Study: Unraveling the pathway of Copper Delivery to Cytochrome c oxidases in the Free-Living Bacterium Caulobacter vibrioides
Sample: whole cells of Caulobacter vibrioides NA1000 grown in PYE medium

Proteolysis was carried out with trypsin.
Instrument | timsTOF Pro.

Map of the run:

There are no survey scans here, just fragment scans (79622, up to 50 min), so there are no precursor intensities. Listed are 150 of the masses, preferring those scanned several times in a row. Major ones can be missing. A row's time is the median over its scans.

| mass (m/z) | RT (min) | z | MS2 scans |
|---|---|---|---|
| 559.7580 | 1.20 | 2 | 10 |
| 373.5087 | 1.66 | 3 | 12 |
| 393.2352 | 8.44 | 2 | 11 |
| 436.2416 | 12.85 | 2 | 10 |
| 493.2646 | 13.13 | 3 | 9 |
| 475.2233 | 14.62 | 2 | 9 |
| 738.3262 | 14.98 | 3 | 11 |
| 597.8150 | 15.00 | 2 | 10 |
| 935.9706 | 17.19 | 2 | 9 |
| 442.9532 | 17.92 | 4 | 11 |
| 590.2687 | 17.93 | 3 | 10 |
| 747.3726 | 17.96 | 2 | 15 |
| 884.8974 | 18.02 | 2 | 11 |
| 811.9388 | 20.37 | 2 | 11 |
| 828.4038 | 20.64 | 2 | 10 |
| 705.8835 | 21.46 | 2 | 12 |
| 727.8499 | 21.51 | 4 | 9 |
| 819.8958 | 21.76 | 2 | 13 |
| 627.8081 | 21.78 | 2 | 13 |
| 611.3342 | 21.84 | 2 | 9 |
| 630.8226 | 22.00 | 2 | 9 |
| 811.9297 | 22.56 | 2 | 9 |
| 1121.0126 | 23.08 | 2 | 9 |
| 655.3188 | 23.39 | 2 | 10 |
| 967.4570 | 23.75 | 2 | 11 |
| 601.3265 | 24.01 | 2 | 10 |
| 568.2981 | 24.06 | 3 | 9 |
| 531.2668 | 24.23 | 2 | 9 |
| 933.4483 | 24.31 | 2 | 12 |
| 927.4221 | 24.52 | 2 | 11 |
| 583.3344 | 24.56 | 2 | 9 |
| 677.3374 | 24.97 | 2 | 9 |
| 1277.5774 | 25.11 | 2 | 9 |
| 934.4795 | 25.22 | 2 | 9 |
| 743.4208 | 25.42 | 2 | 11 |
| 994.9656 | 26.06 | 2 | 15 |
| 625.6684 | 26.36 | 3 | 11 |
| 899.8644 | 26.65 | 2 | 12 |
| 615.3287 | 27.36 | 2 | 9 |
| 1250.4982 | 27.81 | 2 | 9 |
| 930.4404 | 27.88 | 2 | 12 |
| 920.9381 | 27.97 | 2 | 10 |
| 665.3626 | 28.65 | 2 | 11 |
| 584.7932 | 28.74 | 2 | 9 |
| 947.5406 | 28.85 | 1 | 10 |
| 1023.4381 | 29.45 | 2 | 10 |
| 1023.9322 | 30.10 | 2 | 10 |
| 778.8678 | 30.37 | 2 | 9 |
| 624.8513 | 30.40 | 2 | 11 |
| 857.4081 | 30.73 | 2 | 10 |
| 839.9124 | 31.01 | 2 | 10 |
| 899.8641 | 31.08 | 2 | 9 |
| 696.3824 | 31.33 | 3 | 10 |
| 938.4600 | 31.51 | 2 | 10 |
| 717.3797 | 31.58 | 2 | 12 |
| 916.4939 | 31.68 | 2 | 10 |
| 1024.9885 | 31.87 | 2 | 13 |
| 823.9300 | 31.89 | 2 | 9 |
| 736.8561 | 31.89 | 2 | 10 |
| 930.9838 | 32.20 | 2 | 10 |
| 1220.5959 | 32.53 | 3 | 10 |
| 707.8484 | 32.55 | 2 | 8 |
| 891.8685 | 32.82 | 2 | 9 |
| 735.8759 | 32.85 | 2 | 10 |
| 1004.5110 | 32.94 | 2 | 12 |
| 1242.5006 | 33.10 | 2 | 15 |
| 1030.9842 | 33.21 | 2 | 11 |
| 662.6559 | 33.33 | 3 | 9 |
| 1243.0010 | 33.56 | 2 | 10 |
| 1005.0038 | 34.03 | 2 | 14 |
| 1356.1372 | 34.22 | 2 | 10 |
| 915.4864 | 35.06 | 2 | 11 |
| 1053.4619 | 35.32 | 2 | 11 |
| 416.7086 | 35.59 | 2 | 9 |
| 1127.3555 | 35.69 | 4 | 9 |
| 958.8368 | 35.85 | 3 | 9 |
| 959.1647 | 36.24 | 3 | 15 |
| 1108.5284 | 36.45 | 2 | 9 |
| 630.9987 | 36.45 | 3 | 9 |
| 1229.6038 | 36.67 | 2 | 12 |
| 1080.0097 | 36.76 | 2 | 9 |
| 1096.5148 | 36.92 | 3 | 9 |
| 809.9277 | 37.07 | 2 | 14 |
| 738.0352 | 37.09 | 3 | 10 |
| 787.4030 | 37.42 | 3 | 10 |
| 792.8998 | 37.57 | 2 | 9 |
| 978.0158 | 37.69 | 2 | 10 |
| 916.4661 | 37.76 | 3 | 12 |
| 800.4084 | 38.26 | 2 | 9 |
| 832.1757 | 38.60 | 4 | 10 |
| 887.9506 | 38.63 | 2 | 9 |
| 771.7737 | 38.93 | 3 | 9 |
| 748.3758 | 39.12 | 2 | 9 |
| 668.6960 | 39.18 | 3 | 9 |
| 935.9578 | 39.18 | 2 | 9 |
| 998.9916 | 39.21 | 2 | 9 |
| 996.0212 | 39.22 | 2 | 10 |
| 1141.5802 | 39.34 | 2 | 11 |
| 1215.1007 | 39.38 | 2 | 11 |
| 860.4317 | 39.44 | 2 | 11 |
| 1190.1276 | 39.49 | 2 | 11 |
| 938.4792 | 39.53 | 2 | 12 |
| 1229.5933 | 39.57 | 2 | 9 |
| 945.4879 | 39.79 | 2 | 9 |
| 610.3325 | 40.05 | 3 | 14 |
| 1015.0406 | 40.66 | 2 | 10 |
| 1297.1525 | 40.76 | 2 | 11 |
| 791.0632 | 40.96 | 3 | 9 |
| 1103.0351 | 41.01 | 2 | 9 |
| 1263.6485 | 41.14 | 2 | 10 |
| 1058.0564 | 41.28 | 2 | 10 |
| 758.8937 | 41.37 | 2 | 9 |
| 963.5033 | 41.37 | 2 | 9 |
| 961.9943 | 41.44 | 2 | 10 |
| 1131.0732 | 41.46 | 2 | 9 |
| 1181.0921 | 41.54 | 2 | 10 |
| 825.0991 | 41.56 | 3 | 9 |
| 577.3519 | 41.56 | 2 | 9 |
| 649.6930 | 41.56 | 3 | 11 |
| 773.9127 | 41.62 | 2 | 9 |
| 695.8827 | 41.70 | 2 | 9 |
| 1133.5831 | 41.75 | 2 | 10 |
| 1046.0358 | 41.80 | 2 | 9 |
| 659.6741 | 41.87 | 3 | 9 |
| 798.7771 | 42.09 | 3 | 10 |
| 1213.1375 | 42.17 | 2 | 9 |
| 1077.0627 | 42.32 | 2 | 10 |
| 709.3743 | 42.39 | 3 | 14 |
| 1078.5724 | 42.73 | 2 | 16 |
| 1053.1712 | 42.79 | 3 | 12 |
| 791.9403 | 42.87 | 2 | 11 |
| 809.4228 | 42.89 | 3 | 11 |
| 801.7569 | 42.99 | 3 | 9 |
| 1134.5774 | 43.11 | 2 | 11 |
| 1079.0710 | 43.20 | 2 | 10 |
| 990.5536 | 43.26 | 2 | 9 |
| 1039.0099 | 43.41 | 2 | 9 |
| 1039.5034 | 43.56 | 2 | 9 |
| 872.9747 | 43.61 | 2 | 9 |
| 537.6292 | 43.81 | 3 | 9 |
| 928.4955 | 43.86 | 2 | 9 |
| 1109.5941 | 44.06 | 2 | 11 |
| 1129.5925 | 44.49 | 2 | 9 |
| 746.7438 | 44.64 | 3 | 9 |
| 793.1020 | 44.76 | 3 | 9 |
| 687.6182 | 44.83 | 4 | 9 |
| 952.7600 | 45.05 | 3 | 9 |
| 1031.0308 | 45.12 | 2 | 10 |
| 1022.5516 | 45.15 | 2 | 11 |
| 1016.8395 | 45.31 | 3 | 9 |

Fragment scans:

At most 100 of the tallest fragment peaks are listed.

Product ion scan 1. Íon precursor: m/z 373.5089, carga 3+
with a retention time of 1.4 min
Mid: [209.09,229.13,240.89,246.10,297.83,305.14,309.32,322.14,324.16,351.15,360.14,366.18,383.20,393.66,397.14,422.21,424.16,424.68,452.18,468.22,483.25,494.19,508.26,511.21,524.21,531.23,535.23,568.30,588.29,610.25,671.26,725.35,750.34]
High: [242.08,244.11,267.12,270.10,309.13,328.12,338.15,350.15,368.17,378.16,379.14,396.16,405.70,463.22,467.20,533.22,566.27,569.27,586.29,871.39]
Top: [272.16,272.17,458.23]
Rank 1: HGNSHQGEPR, 99%
Ion assignments:
b5++	267.12
y2	272.17
b3	309.13
b6-H2O++	322.14
b7-NH3++	351.15
a4	368.17
b4-H2O	378.16
b4-NH3	379.14
y3-H2O	383.20
b4	396.16
y7++	405.70
y4	458.23
internal NSHQ	467.20
b5	533.22
y5-H2O	568.30
y5-NH3	569.27
y5	586.29

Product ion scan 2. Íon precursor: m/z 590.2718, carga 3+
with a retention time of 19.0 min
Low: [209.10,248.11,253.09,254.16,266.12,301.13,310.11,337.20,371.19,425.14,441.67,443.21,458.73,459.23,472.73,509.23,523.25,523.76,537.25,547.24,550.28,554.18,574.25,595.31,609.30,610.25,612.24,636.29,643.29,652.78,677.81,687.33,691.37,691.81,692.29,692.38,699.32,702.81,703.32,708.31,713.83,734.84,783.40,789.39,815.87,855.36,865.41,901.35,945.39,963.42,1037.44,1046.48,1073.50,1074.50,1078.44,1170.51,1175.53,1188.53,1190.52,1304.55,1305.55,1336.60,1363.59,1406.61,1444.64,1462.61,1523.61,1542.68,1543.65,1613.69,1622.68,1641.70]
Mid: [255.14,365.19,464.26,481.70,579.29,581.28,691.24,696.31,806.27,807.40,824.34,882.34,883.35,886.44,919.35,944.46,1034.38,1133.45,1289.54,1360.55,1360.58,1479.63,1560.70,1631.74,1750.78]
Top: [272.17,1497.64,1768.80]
Rank 1: HAGVVDLDHEDGHDPR, 99%
Ion assignments:
b2	209.10
b3-H2O	248.11
internal DH	253.09
y2-H2O	254.16
y2-NH3	255.14
b3	266.12
y2	272.17
internal DGH	310.11
a4	337.20
b4	365.19
internal GVVD	371.19
internal DGHD	425.14
internal VDLD	443.21
b5	464.26
b9++	472.73
y8++	481.70
b10++	537.25
b6	579.29
y5	581.28
b13++	691.81
b7	692.38
y6	696.31
y12++	702.81
y12++ M+1	703.32
b8-H2O	789.39
b8	807.40
b9	944.46
y8-NH3	945.39
b10	1073.50
b11-H2O	1170.51
b11	1188.53
y10	1190.52
y11	1305.55
b14-H2O	1479.63
b14	1497.64
y14-H2O	1542.68
y14	1560.70
y15	1631.74
parent	1768.80

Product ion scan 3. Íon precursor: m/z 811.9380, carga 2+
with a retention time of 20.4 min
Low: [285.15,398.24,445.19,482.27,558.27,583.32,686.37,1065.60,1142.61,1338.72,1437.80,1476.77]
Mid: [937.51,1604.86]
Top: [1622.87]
Rank 1: GQVLC[+57.0215]KPGSITPHTK, 99%
Ion assignments:
b3	285.15
b4	398.24
y4	482.27
b5	558.27
y5	583.32
b6	686.37
y9	937.51
y10	1065.60
y12	1338.72
y13	1437.80
b14	1476.77
parent	1622.87

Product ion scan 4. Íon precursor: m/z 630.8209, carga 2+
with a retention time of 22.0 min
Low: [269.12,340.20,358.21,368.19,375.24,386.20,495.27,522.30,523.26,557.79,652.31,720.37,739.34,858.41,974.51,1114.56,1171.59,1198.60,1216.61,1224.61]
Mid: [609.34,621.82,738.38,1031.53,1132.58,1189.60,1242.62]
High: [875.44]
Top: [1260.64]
Rank 1: AGTGVHESFTVR, 99%
Ion assignments:
b4-H2O	269.12
y3-NH3	358.21
b5-H2O	368.19
y3	375.24
b5	386.20
a6	495.27
y4	522.30
b6	523.26
y10-H2O++	557.79
y5	609.34
parent-H2O++	621.82
b7	652.31
y6-H2O	720.37
y6	738.38
b8	739.34
y7-NH3	858.41
y7	875.44
y8	974.51
y9	1031.53
y10-H2O	1114.56
y10	1132.58
y11-H2O	1171.59
y11	1189.60
parent	1260.64

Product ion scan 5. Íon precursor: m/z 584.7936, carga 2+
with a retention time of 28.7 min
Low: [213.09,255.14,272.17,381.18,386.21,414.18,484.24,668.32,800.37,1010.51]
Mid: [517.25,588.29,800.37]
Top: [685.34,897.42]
Rank 1: TGLPDPAMNPR, 99%
Ion assignments:
internal PD	213.09
y2-NH3	255.14
y2	272.17
internal PDPA	381.18
y3	386.21
internal PAMN	414.18
b5	484.24
y4	517.25
y5	588.29
y6-NH3	668.32
y6	685.34
y7	800.37
b9	897.42
y9	1010.51

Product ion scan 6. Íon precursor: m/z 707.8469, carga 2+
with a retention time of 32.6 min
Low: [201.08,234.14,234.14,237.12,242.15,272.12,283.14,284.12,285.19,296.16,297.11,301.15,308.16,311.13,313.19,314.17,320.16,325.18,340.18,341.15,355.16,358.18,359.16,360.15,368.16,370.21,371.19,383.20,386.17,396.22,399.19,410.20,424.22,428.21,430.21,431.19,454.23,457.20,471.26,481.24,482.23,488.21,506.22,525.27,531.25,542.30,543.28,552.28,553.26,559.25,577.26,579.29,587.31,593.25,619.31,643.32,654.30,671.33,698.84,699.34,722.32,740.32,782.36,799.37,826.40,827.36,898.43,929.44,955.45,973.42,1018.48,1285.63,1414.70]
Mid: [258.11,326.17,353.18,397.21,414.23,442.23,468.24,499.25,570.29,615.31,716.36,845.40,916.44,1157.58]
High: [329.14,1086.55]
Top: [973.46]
Rank 1: GAEALGAETFAYSK, 99%
Ion assignments:
internal AE	201.08
y2	234.14
internal ALG	242.15
b3	258.11
internal AEA	272.12
internal EAL-H2O	296.16
a4	301.15
b4-H2O	311.13
internal ALGA	313.19
internal EAL	314.17
internal TFA	320.16
b4	329.14
internal EALG	371.19
y3	397.21
a5	414.23
b5-H2O	424.22
b5	442.23
y4	468.24
a6	471.26
b6-H2O	481.24
b6	499.25
b7-H2O	552.28
b7	570.29
y11++	579.29
y5	615.31
parent-H2O++	698.84
y6	716.36
b9-H2O	782.36
y7	845.40
y8-H2O	898.43
y8	916.44
b10-H2O	929.44
y9-H2O	955.45
y9	973.46
b11	1018.48
y10	1086.55
y11	1157.58

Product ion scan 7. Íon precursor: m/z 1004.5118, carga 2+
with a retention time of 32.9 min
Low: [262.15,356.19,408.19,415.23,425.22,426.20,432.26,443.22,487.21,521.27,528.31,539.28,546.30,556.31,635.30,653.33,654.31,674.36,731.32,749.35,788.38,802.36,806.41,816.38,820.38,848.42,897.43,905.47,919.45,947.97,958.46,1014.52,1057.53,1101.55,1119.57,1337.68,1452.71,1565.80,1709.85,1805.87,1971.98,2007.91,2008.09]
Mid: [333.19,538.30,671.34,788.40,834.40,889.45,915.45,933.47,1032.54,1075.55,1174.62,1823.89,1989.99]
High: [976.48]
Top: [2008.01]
Rank 1: LANGSIDYVVSTNQNVASR, 99%
Ion assignments:
y2	262.15
y3	333.19
b4	356.19
y4-NH3	415.23
b5-H2O	425.22
b5-NH3	426.20
y4	432.26
b5	443.22
a6	528.31
b6-H2O	538.30
b6-NH3	539.28
y5	546.30
b6	556.31
b7-H2O	653.33
b7-NH3	654.31
b7	671.34
y6	674.36
y7	788.40
a8	806.41
b8	834.40
y8	889.45
a9	905.47
b9	933.47
y18++	947.97
y9-H2O	958.46
y9	976.48
b10	1032.54
y10	1075.55
b11-H2O	1101.55
b11	1119.57
y11	1174.62
y12	1337.68
y13	1452.71
y14	1565.80
y16	1709.85
y17-H2O	1805.87
y17	1823.89
parent	2008.01

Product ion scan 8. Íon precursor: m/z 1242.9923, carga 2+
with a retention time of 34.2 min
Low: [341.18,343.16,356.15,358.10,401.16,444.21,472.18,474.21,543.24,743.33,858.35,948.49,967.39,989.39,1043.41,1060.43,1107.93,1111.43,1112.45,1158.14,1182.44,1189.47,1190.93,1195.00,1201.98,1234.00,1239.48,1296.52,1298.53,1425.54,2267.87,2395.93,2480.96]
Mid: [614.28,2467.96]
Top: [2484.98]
Rank 1: AAEAEAAQ[+0.9840]DMAEGGAGSFEGDHYEA, 99%
Ion assignments:
b4	343.16
b6	543.24
b7	614.28
b8	743.33
b9	858.35
y8	967.39
b10	989.39
b11	1060.43
y10	1111.43
b12	1189.47
parent-H2O++	1234.00
y13	1296.52
b24	2395.93
parent	2484.98

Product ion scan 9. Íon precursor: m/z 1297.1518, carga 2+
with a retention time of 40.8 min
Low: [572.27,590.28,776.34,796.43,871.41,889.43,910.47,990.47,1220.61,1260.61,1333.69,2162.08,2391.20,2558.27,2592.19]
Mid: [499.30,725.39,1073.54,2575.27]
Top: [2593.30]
Rank 1: TTTQSAGEITGNVLFYNAPEPLNR, 99%
Ion assignments:
y4	499.30
b6-H2O	572.27
b6	590.28
y6	725.39
b8	776.34
y7	796.43
b9-H2O	871.41
b9	889.43
y8	910.47
b10	990.47
y9	1073.54
y10	1220.61
b13	1260.61
y11	1333.69
y20	2162.08
y22	2391.20
parent	2593.30

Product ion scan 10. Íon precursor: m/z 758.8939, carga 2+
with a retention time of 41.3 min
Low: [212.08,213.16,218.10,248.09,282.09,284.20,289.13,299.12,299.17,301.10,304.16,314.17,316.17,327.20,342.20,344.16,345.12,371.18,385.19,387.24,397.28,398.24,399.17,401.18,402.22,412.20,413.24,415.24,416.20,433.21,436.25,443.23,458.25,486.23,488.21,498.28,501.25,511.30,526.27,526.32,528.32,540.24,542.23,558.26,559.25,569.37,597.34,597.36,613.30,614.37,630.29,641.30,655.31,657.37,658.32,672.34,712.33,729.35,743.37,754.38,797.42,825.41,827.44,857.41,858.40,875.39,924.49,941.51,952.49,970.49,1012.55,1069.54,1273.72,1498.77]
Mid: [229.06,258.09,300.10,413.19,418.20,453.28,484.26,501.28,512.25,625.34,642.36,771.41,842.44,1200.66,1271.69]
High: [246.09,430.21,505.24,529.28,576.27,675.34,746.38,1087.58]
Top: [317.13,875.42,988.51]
Rank 1: NMALVLEAVASNER, 99%
Ion assignments:
internal LV	213.16
a2	218.10
b2-NH3	229.06
b2	246.09
internal ALV	284.20
a3	289.13
b3-H2O	299.12
b3-NH3	300.10
y2	304.16
internal LEA	314.17
internal MAL	316.17
b3	317.13
internal ALVL	397.28
y3-NH3	401.18
a4	402.22
b4-H2O	412.20
b4-NH3	413.19
internal VLEA	413.24
internal MALV	415.24
y3	418.20
b4	430.21
y4-NH3	488.21
a5	501.28
y4	505.24
b5-NH3	512.25
b5	529.28
y5-H2O	558.26
y5-NH3	559.25
y5	576.27
a6	614.37
b6-NH3	625.34
b6	642.36
y6-NH3	658.32
y6	675.34
y7-NH3	729.35
y7	746.38
b7-NH3	754.38
b7	771.41
b8-NH3	825.41
b8	842.44
y8-H2O	857.41
y8-NH3	858.40
y8	875.42
b9-NH3	924.49
b9	941.51
y9-H2O	970.49
y9	988.51
b10	1012.55
y10	1087.58
y11	1200.66
y12	1271.69

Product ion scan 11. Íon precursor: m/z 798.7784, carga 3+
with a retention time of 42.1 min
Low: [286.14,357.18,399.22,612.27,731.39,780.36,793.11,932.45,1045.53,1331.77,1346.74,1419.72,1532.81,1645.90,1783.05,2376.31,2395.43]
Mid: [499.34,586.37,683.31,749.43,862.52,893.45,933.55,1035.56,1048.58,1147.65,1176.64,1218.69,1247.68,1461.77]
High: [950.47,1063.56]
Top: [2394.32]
Rank 1: NRPEDAPIGLIAVDALYSPVKR, 98%
Ion assignments:
internal AVD	286.14
internal AVDA	357.18
internal IAVD	399.22
y4	499.34
y5	586.37
b5	612.27
b6	683.31
b14++	731.39
y6	749.43
b7	780.36
parent-NH3+++	793.11
y7	862.52
b8	893.45
y8	933.55
b9	950.47
a10	1035.56
y9	1048.58
b10	1063.56
y10	1147.65
b11	1176.64
y11	1218.69
b12	1247.68
y12	1331.77
b13	1346.74
b14	1461.77
b15	1532.81
b16	1645.90
y17	1783.05
parent	2394.32

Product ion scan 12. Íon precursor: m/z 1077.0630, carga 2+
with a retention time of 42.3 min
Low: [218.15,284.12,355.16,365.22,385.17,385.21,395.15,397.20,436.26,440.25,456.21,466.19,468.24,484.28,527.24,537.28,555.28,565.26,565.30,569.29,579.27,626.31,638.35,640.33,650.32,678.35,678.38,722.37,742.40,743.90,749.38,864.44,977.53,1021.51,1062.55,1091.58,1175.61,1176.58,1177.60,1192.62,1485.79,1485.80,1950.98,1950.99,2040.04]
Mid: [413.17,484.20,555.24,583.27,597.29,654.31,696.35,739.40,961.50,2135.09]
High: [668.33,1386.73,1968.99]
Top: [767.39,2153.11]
Rank 1: IAPDAEAVPLNTPADLEAFAK, 99%
Ion assignments:
y2	218.15
internal APD	284.12
internal APDA	355.16
y3	365.22
internal TPAD	385.17
b4	397.20
internal PDAE	413.17
y4	436.26
a5	440.25
b5	468.24
internal PDAEA	484.20
y5	565.30
a6	569.29
b6-H2O	579.27
internal PDAEAV	583.27
b6	597.29
a7	640.33
b7-H2O	650.32
b7	668.33
y6	678.38
a8	739.40
b8-H2O	749.38
b8	767.39
b9	864.44
y9	961.50
b10	977.53
y10	1062.55
b11	1091.58
y11	1176.58
y11 M+1	1177.60
b12	1192.62
y13	1386.73
y14	1485.79
y19-H2O	1950.98
y19	1968.99
y20	2040.04
parent	2153.11

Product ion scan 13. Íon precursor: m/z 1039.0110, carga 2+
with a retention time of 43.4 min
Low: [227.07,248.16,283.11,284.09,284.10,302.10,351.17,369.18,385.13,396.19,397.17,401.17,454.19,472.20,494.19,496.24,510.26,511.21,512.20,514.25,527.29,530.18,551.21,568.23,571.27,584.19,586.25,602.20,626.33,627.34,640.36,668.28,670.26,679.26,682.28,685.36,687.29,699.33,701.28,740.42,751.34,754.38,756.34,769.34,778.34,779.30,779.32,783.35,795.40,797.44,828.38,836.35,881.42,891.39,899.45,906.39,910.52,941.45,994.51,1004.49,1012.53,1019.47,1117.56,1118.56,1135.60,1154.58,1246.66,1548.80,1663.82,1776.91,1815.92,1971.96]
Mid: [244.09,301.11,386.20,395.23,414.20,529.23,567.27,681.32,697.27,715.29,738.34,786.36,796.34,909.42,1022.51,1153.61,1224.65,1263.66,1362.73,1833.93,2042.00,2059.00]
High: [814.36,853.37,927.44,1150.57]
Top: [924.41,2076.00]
Rank 1: DQGIDGEVLLIADGNGDFTK, 99%
Ion assignments:
b2-NH3	227.07
b2	244.09
y2	248.16
b3-H2O	283.11
b3-NH3	284.09
b3	301.11
internal DGE	302.10
a4	386.20
y3	395.23
b4-H2O	396.19
b4-NH3	397.17
internal DGEV	401.17
b4	414.20
y4	510.26
b5-H2O	511.21
b5-NH3	512.20
b5	529.23
y5	567.27
b6-H2O	568.23
b6	586.25
y6	681.32
b7	715.29
y7	738.34
a8	786.36
b8	814.36
y8-NH3	836.35
y8	853.37
a9	899.45
y9-H2O	906.39
y9	924.41
b9	927.44
y10-H2O	1019.47
b10-H2O	1022.51
b11-H2O	1135.60
y11	1150.57
b11	1153.61
b12	1224.65
y12	1263.66
y13	1362.73
y15	1548.80
y16	1663.82
y17	1776.91
y18-H2O	1815.92
y18	1833.93

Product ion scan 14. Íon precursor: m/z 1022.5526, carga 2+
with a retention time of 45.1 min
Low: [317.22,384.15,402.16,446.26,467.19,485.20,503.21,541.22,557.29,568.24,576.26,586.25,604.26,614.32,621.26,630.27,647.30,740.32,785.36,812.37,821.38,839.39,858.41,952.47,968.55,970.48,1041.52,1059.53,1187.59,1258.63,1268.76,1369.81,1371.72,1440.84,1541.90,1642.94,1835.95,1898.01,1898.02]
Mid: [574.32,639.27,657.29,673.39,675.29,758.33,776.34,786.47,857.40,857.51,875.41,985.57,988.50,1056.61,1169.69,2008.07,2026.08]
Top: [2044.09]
Rank 1: AGDGTTTATVLAQAIVQEGLK, 99%
Ion assignments:
y3	317.22
b5-H2O	384.15
b5	402.16
y4	446.26
b6-H2O	485.20
b6	503.21
y5-NH3	557.29
y5	574.32
a7	576.26
b7-H2O	586.25
b7	604.26
a8	647.30
b8-H2O	657.29
y6	673.39
b8	675.29
b9-H2O	758.33
b9	776.34
y7	786.47
b10-H2O	857.40
y8	857.51
b10	875.41
y9-NH3	968.55
b11-H2O	970.48
y9	985.57
b11	988.50
b12-H2O	1041.52
y10	1056.61
b12	1059.53
y11	1169.69
b13	1187.59
b14	1258.63
y12	1268.76
y13	1369.81
b15	1371.72
y14	1440.84
y15	1541.90
y16	1642.94
y19-H2O	1898.02
parent	2044.09

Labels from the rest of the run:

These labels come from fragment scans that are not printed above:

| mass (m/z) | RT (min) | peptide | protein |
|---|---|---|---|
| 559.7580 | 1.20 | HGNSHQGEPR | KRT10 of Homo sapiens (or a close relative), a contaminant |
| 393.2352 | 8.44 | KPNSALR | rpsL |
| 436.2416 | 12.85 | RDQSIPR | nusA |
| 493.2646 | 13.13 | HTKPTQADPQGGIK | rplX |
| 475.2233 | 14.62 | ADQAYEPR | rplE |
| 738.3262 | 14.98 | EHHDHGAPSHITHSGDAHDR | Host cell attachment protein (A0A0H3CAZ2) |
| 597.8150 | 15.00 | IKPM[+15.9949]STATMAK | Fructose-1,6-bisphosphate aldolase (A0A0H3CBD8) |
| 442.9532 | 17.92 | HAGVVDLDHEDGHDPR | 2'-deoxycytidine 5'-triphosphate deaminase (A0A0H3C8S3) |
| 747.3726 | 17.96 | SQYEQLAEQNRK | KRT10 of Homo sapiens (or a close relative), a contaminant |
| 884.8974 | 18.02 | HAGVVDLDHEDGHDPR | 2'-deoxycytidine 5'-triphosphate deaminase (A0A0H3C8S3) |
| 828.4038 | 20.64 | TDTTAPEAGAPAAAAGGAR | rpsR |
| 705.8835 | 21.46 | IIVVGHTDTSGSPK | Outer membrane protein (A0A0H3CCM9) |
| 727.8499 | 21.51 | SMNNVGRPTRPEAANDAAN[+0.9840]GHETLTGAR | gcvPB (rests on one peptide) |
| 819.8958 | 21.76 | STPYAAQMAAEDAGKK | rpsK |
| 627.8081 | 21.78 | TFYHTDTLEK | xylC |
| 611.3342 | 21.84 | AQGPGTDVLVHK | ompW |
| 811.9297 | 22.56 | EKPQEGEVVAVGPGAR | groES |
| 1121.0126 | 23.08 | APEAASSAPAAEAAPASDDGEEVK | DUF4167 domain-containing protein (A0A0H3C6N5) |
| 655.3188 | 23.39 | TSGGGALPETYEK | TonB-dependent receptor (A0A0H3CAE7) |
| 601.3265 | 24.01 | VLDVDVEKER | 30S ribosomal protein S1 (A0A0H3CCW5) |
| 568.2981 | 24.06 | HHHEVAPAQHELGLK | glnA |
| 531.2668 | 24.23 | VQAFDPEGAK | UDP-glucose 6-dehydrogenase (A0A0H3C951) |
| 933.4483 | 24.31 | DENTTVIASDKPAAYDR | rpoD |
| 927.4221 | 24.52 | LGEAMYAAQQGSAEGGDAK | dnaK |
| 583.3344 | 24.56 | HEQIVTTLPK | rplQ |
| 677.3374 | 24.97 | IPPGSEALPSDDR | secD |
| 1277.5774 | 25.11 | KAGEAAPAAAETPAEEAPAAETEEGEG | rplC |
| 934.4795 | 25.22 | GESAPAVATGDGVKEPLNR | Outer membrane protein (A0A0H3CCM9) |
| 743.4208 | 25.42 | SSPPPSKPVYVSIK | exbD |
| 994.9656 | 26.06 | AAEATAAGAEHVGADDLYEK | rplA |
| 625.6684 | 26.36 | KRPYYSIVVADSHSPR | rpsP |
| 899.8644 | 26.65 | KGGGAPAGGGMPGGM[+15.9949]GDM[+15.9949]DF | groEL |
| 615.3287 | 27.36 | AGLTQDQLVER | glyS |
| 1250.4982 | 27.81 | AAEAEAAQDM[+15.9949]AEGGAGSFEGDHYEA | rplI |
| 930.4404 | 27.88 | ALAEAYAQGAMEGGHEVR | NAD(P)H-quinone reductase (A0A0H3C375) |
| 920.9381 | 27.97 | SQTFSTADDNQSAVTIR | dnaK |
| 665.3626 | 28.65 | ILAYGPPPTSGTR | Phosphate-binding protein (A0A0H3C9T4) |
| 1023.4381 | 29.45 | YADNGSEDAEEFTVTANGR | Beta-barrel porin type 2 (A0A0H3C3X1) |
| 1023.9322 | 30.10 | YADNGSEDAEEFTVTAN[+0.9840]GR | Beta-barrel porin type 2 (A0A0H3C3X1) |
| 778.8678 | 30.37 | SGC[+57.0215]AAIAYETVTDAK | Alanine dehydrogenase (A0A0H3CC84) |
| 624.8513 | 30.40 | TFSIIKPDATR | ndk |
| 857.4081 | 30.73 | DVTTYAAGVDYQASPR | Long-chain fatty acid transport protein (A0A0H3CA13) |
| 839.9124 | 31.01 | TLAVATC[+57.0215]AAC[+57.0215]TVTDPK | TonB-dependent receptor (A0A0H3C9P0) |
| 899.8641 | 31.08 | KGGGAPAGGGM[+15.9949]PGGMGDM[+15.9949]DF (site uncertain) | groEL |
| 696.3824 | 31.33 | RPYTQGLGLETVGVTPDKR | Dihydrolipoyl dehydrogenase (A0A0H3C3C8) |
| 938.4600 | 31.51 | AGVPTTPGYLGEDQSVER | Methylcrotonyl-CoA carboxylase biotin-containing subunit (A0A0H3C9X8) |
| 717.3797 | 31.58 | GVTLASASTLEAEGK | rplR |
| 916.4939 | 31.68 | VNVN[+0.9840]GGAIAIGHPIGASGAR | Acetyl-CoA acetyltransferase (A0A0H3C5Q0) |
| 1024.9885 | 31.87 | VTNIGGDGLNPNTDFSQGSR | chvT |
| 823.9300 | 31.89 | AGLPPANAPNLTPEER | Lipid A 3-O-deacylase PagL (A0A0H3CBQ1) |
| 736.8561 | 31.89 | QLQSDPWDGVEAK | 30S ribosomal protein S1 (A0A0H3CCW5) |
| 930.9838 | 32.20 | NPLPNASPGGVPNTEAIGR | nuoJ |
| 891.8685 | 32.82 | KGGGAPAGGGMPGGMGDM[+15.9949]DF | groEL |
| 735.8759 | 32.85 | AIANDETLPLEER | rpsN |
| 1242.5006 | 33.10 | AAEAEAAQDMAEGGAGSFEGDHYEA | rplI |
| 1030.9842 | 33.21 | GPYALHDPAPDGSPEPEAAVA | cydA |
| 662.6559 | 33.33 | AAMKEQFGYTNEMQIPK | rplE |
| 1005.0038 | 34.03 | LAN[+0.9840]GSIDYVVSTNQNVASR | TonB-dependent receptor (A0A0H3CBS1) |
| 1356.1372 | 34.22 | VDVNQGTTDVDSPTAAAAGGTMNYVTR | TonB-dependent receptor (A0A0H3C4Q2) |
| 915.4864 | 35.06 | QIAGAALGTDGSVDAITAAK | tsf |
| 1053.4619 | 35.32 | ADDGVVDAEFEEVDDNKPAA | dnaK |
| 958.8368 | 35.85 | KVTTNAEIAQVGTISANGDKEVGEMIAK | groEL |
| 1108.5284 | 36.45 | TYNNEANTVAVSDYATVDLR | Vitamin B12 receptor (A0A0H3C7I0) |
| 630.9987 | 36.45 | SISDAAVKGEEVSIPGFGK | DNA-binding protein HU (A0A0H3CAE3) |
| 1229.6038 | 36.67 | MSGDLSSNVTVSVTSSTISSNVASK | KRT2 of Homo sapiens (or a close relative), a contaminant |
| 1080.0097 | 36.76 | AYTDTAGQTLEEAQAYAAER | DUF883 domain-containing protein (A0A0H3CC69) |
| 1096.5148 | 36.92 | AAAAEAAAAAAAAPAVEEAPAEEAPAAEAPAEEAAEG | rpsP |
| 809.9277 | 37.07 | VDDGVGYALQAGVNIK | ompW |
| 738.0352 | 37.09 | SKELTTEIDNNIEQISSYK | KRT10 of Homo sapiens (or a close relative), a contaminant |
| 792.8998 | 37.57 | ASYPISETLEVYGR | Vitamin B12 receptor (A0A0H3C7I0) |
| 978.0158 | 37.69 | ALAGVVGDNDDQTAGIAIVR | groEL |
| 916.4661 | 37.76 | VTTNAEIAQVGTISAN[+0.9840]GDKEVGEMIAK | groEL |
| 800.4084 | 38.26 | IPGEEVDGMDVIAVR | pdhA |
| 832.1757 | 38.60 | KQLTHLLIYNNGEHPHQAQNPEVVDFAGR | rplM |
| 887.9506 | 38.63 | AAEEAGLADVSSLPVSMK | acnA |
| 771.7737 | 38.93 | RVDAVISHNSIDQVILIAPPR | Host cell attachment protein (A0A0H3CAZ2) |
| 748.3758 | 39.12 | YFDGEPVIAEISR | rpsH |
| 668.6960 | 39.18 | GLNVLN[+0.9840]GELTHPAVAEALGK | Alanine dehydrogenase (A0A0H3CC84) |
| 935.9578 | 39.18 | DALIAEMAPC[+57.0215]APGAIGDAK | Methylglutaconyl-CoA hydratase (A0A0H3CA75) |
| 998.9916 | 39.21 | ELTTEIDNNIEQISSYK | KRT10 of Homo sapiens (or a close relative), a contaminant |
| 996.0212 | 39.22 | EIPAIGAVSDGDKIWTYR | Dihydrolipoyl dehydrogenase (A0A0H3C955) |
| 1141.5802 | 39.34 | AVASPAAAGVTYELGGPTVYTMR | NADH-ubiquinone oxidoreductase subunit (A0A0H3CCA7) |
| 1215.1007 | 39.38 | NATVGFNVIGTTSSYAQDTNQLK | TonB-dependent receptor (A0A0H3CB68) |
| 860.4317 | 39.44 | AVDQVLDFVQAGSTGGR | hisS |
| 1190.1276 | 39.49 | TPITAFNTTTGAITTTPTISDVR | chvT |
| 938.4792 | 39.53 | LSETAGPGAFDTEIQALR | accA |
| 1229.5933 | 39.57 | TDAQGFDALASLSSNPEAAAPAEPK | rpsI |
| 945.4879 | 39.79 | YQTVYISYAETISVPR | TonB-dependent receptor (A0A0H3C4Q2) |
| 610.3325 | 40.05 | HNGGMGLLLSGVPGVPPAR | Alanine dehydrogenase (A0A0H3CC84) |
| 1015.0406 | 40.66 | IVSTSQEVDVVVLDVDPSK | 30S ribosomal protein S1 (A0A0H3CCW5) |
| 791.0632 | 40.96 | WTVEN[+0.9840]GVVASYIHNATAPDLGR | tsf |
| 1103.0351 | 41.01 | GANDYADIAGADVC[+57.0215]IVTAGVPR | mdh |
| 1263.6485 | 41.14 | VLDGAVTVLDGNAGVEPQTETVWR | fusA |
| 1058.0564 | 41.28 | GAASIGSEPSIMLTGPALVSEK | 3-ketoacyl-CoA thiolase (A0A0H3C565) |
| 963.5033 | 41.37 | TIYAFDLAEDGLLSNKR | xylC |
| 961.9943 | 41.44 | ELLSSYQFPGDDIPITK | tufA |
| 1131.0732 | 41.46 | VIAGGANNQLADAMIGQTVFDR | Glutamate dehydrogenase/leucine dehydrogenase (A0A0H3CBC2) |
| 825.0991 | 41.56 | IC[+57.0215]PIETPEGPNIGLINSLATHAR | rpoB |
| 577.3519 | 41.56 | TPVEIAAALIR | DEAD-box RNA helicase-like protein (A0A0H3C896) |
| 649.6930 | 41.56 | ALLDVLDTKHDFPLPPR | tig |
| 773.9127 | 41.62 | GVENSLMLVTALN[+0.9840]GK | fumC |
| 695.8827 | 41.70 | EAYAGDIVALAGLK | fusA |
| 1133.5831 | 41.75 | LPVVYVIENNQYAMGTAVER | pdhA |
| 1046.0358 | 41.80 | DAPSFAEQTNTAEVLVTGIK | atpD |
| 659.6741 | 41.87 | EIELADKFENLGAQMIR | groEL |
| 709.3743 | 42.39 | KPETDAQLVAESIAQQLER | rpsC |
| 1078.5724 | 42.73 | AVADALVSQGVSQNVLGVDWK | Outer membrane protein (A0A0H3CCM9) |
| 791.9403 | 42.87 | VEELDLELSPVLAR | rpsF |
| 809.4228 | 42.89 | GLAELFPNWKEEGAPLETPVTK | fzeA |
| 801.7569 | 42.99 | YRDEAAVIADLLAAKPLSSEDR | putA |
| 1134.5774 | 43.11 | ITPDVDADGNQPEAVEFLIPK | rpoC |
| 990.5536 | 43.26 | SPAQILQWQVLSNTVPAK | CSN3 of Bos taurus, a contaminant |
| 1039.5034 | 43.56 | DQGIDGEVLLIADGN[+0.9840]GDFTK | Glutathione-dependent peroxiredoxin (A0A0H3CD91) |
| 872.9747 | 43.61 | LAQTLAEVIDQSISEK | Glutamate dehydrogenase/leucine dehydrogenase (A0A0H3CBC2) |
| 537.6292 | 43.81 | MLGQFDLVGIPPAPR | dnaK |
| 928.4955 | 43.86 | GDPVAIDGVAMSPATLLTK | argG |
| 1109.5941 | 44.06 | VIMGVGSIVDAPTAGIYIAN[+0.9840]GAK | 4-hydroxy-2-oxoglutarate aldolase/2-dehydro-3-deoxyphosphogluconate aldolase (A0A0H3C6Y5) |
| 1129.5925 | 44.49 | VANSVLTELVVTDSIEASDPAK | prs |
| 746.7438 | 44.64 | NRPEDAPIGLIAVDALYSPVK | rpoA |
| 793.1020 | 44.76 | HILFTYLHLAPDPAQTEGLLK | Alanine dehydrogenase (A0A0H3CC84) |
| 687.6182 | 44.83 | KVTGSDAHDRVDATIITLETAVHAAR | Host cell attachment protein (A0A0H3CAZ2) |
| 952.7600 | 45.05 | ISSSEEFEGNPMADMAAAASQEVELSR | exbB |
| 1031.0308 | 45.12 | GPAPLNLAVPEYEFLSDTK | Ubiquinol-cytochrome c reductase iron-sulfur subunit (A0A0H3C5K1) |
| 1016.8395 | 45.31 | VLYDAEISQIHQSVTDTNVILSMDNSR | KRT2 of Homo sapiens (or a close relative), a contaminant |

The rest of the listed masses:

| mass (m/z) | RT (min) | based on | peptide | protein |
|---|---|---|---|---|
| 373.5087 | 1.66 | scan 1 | HGNSHQGEPR | KRT10 of Homo sapiens (or a close relative), a contaminant |
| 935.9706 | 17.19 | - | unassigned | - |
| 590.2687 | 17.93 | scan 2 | HAGVVDLDHEDGHDPR | 2'-deoxycytidine 5'-triphosphate deaminase (A0A0H3C8S3) |
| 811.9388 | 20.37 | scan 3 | GQVLC[+57.0215]KPGSITPHTK | tufA |
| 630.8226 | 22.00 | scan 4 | AGTGVHESFTVR | rplS |
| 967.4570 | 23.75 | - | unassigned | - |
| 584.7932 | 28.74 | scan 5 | TGLPDPAMNPR | CCNA_03352 |
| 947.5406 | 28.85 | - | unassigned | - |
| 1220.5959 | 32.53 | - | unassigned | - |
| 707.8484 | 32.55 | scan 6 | GAEALGAETFAYSK | PHB granule-associated protein, phasin2 (A0A0H3CBK2) |
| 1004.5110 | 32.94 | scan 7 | LANGSIDYVVSTNQNVASR | TonB-dependent receptor (A0A0H3CBS1) |
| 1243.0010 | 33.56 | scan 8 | AAEAEAAQ[+0.9840]DMAEGGAGSFEGDHYEA | rplI |
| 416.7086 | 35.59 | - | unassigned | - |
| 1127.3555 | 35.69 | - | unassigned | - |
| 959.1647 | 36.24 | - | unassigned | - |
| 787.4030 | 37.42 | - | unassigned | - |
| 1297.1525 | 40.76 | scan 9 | TTTQSAGEITGNVLFYNAPEPLNR | SapC surface layer protein (A0A0H3C4Q7) |
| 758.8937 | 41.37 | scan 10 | NMALVLEAVASNER | rpsD |
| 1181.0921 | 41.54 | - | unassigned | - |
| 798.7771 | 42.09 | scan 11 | NRPEDAPIGLIAVDALYSPVKR | rpoA |
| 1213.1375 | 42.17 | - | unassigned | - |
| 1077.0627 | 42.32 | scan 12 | IAPDAEAVPLNTPADLEAFAK | Malonyl CoA-acyl carrier protein transacylase (A0A0H3C853) |
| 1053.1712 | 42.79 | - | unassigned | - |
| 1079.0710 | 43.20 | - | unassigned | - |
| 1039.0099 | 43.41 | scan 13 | DQGIDGEVLLIADGNGDFTK | Glutathione-dependent peroxiredoxin (A0A0H3CD91) |
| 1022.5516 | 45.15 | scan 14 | AGDGTTTATVLAQAIVQEGLK | groEL |

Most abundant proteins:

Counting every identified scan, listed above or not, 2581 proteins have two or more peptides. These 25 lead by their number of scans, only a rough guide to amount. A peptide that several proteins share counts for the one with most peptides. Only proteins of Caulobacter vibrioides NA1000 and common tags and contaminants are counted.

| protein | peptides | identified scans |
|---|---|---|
| DNA-directed RNA polymerase subunit beta' (rpoC, Q9AAU1) | 132 | 456 |
| DNA-directed RNA polymerase subunit beta (rpoB, B8GZW7) | 114 | 447 |
| Chaperonin GroEL (groEL, B8H163) | 73 | 425 |
| TonB-dependent outer membrane receptor ChvT (chvT, A0A0H3CCA6) | 95 | 393 |
| Elongation factor Tu (tufA, Q99QM0) | 48 | 385 |
| Keratin, type II cytoskeletal 1 (KRT1, P04264, Homo sapiens), a common contaminant | 77 | 375 |
| TonB-dependent receptor (CCNA_00210, A0A0H3C4Q2) | 74 | 345 |
| Elongation factor G (fusA, B8H414) | 73 | 337 |
| Chaperone protein DnaK (dnaK, P20442) | 64 | 330 |
| TonB-dependent receptor (CCNA_02910, A0A0H3CBS1) | 66 | 312 |
| Chaperone protein ClpB (clpB, Q9A9T4) | 84 | 311 |
| 30S ribosomal protein S1 (CCNA_03702, A0A0H3CCW5) | 63 | 286 |
| Keratin, type I cytoskeletal 10 (KRT10, P13645, Homo sapiens), a common contaminant | 54 | 282 |
| Vitamin B12 receptor (CCNA_01826, A0A0H3C7I0) | 54 | 261 |
| Pyruvate, phosphate dikinase (CCNA_01538, A0A0H3C7L8) | 57 | 255 |
| TonB-dependent receptor (CCNA_03248, A0A0H3CB68) | 73 | 254 |
| Keratin, type II cytoskeletal 2 epidermal (KRT2, P35908, Homo sapiens), a common contaminant | 62 | 236 |
| Alanine dehydrogenase (CCNA_03689, A0A0H3CC84) | 31 | 229 |
| NAD-specific glutamate dehydrogenase GdhZ (gdhZ, A0A0H3C571) | 87 | 219 |
| ATP synthase subunit beta (atpD, Q9A2V9) | 56 | 217 |
| TonB-dependent outer membrane receptor (CCNA_01034, A0A0H3C8G9) | 55 | 217 |
| Trigger factor (tig, B8GX17) | 49 | 217 |
| Bifunctional protein PutA (putA, A0A0H3C5Q1) | 72 | 214 |
| Translation initiation factor IF-2 (infB, Q9AC25) | 68 | 211 |
| Polyribonucleotide nucleotidyltransferase (pnp, B8GWZ0) | 58 | 201 |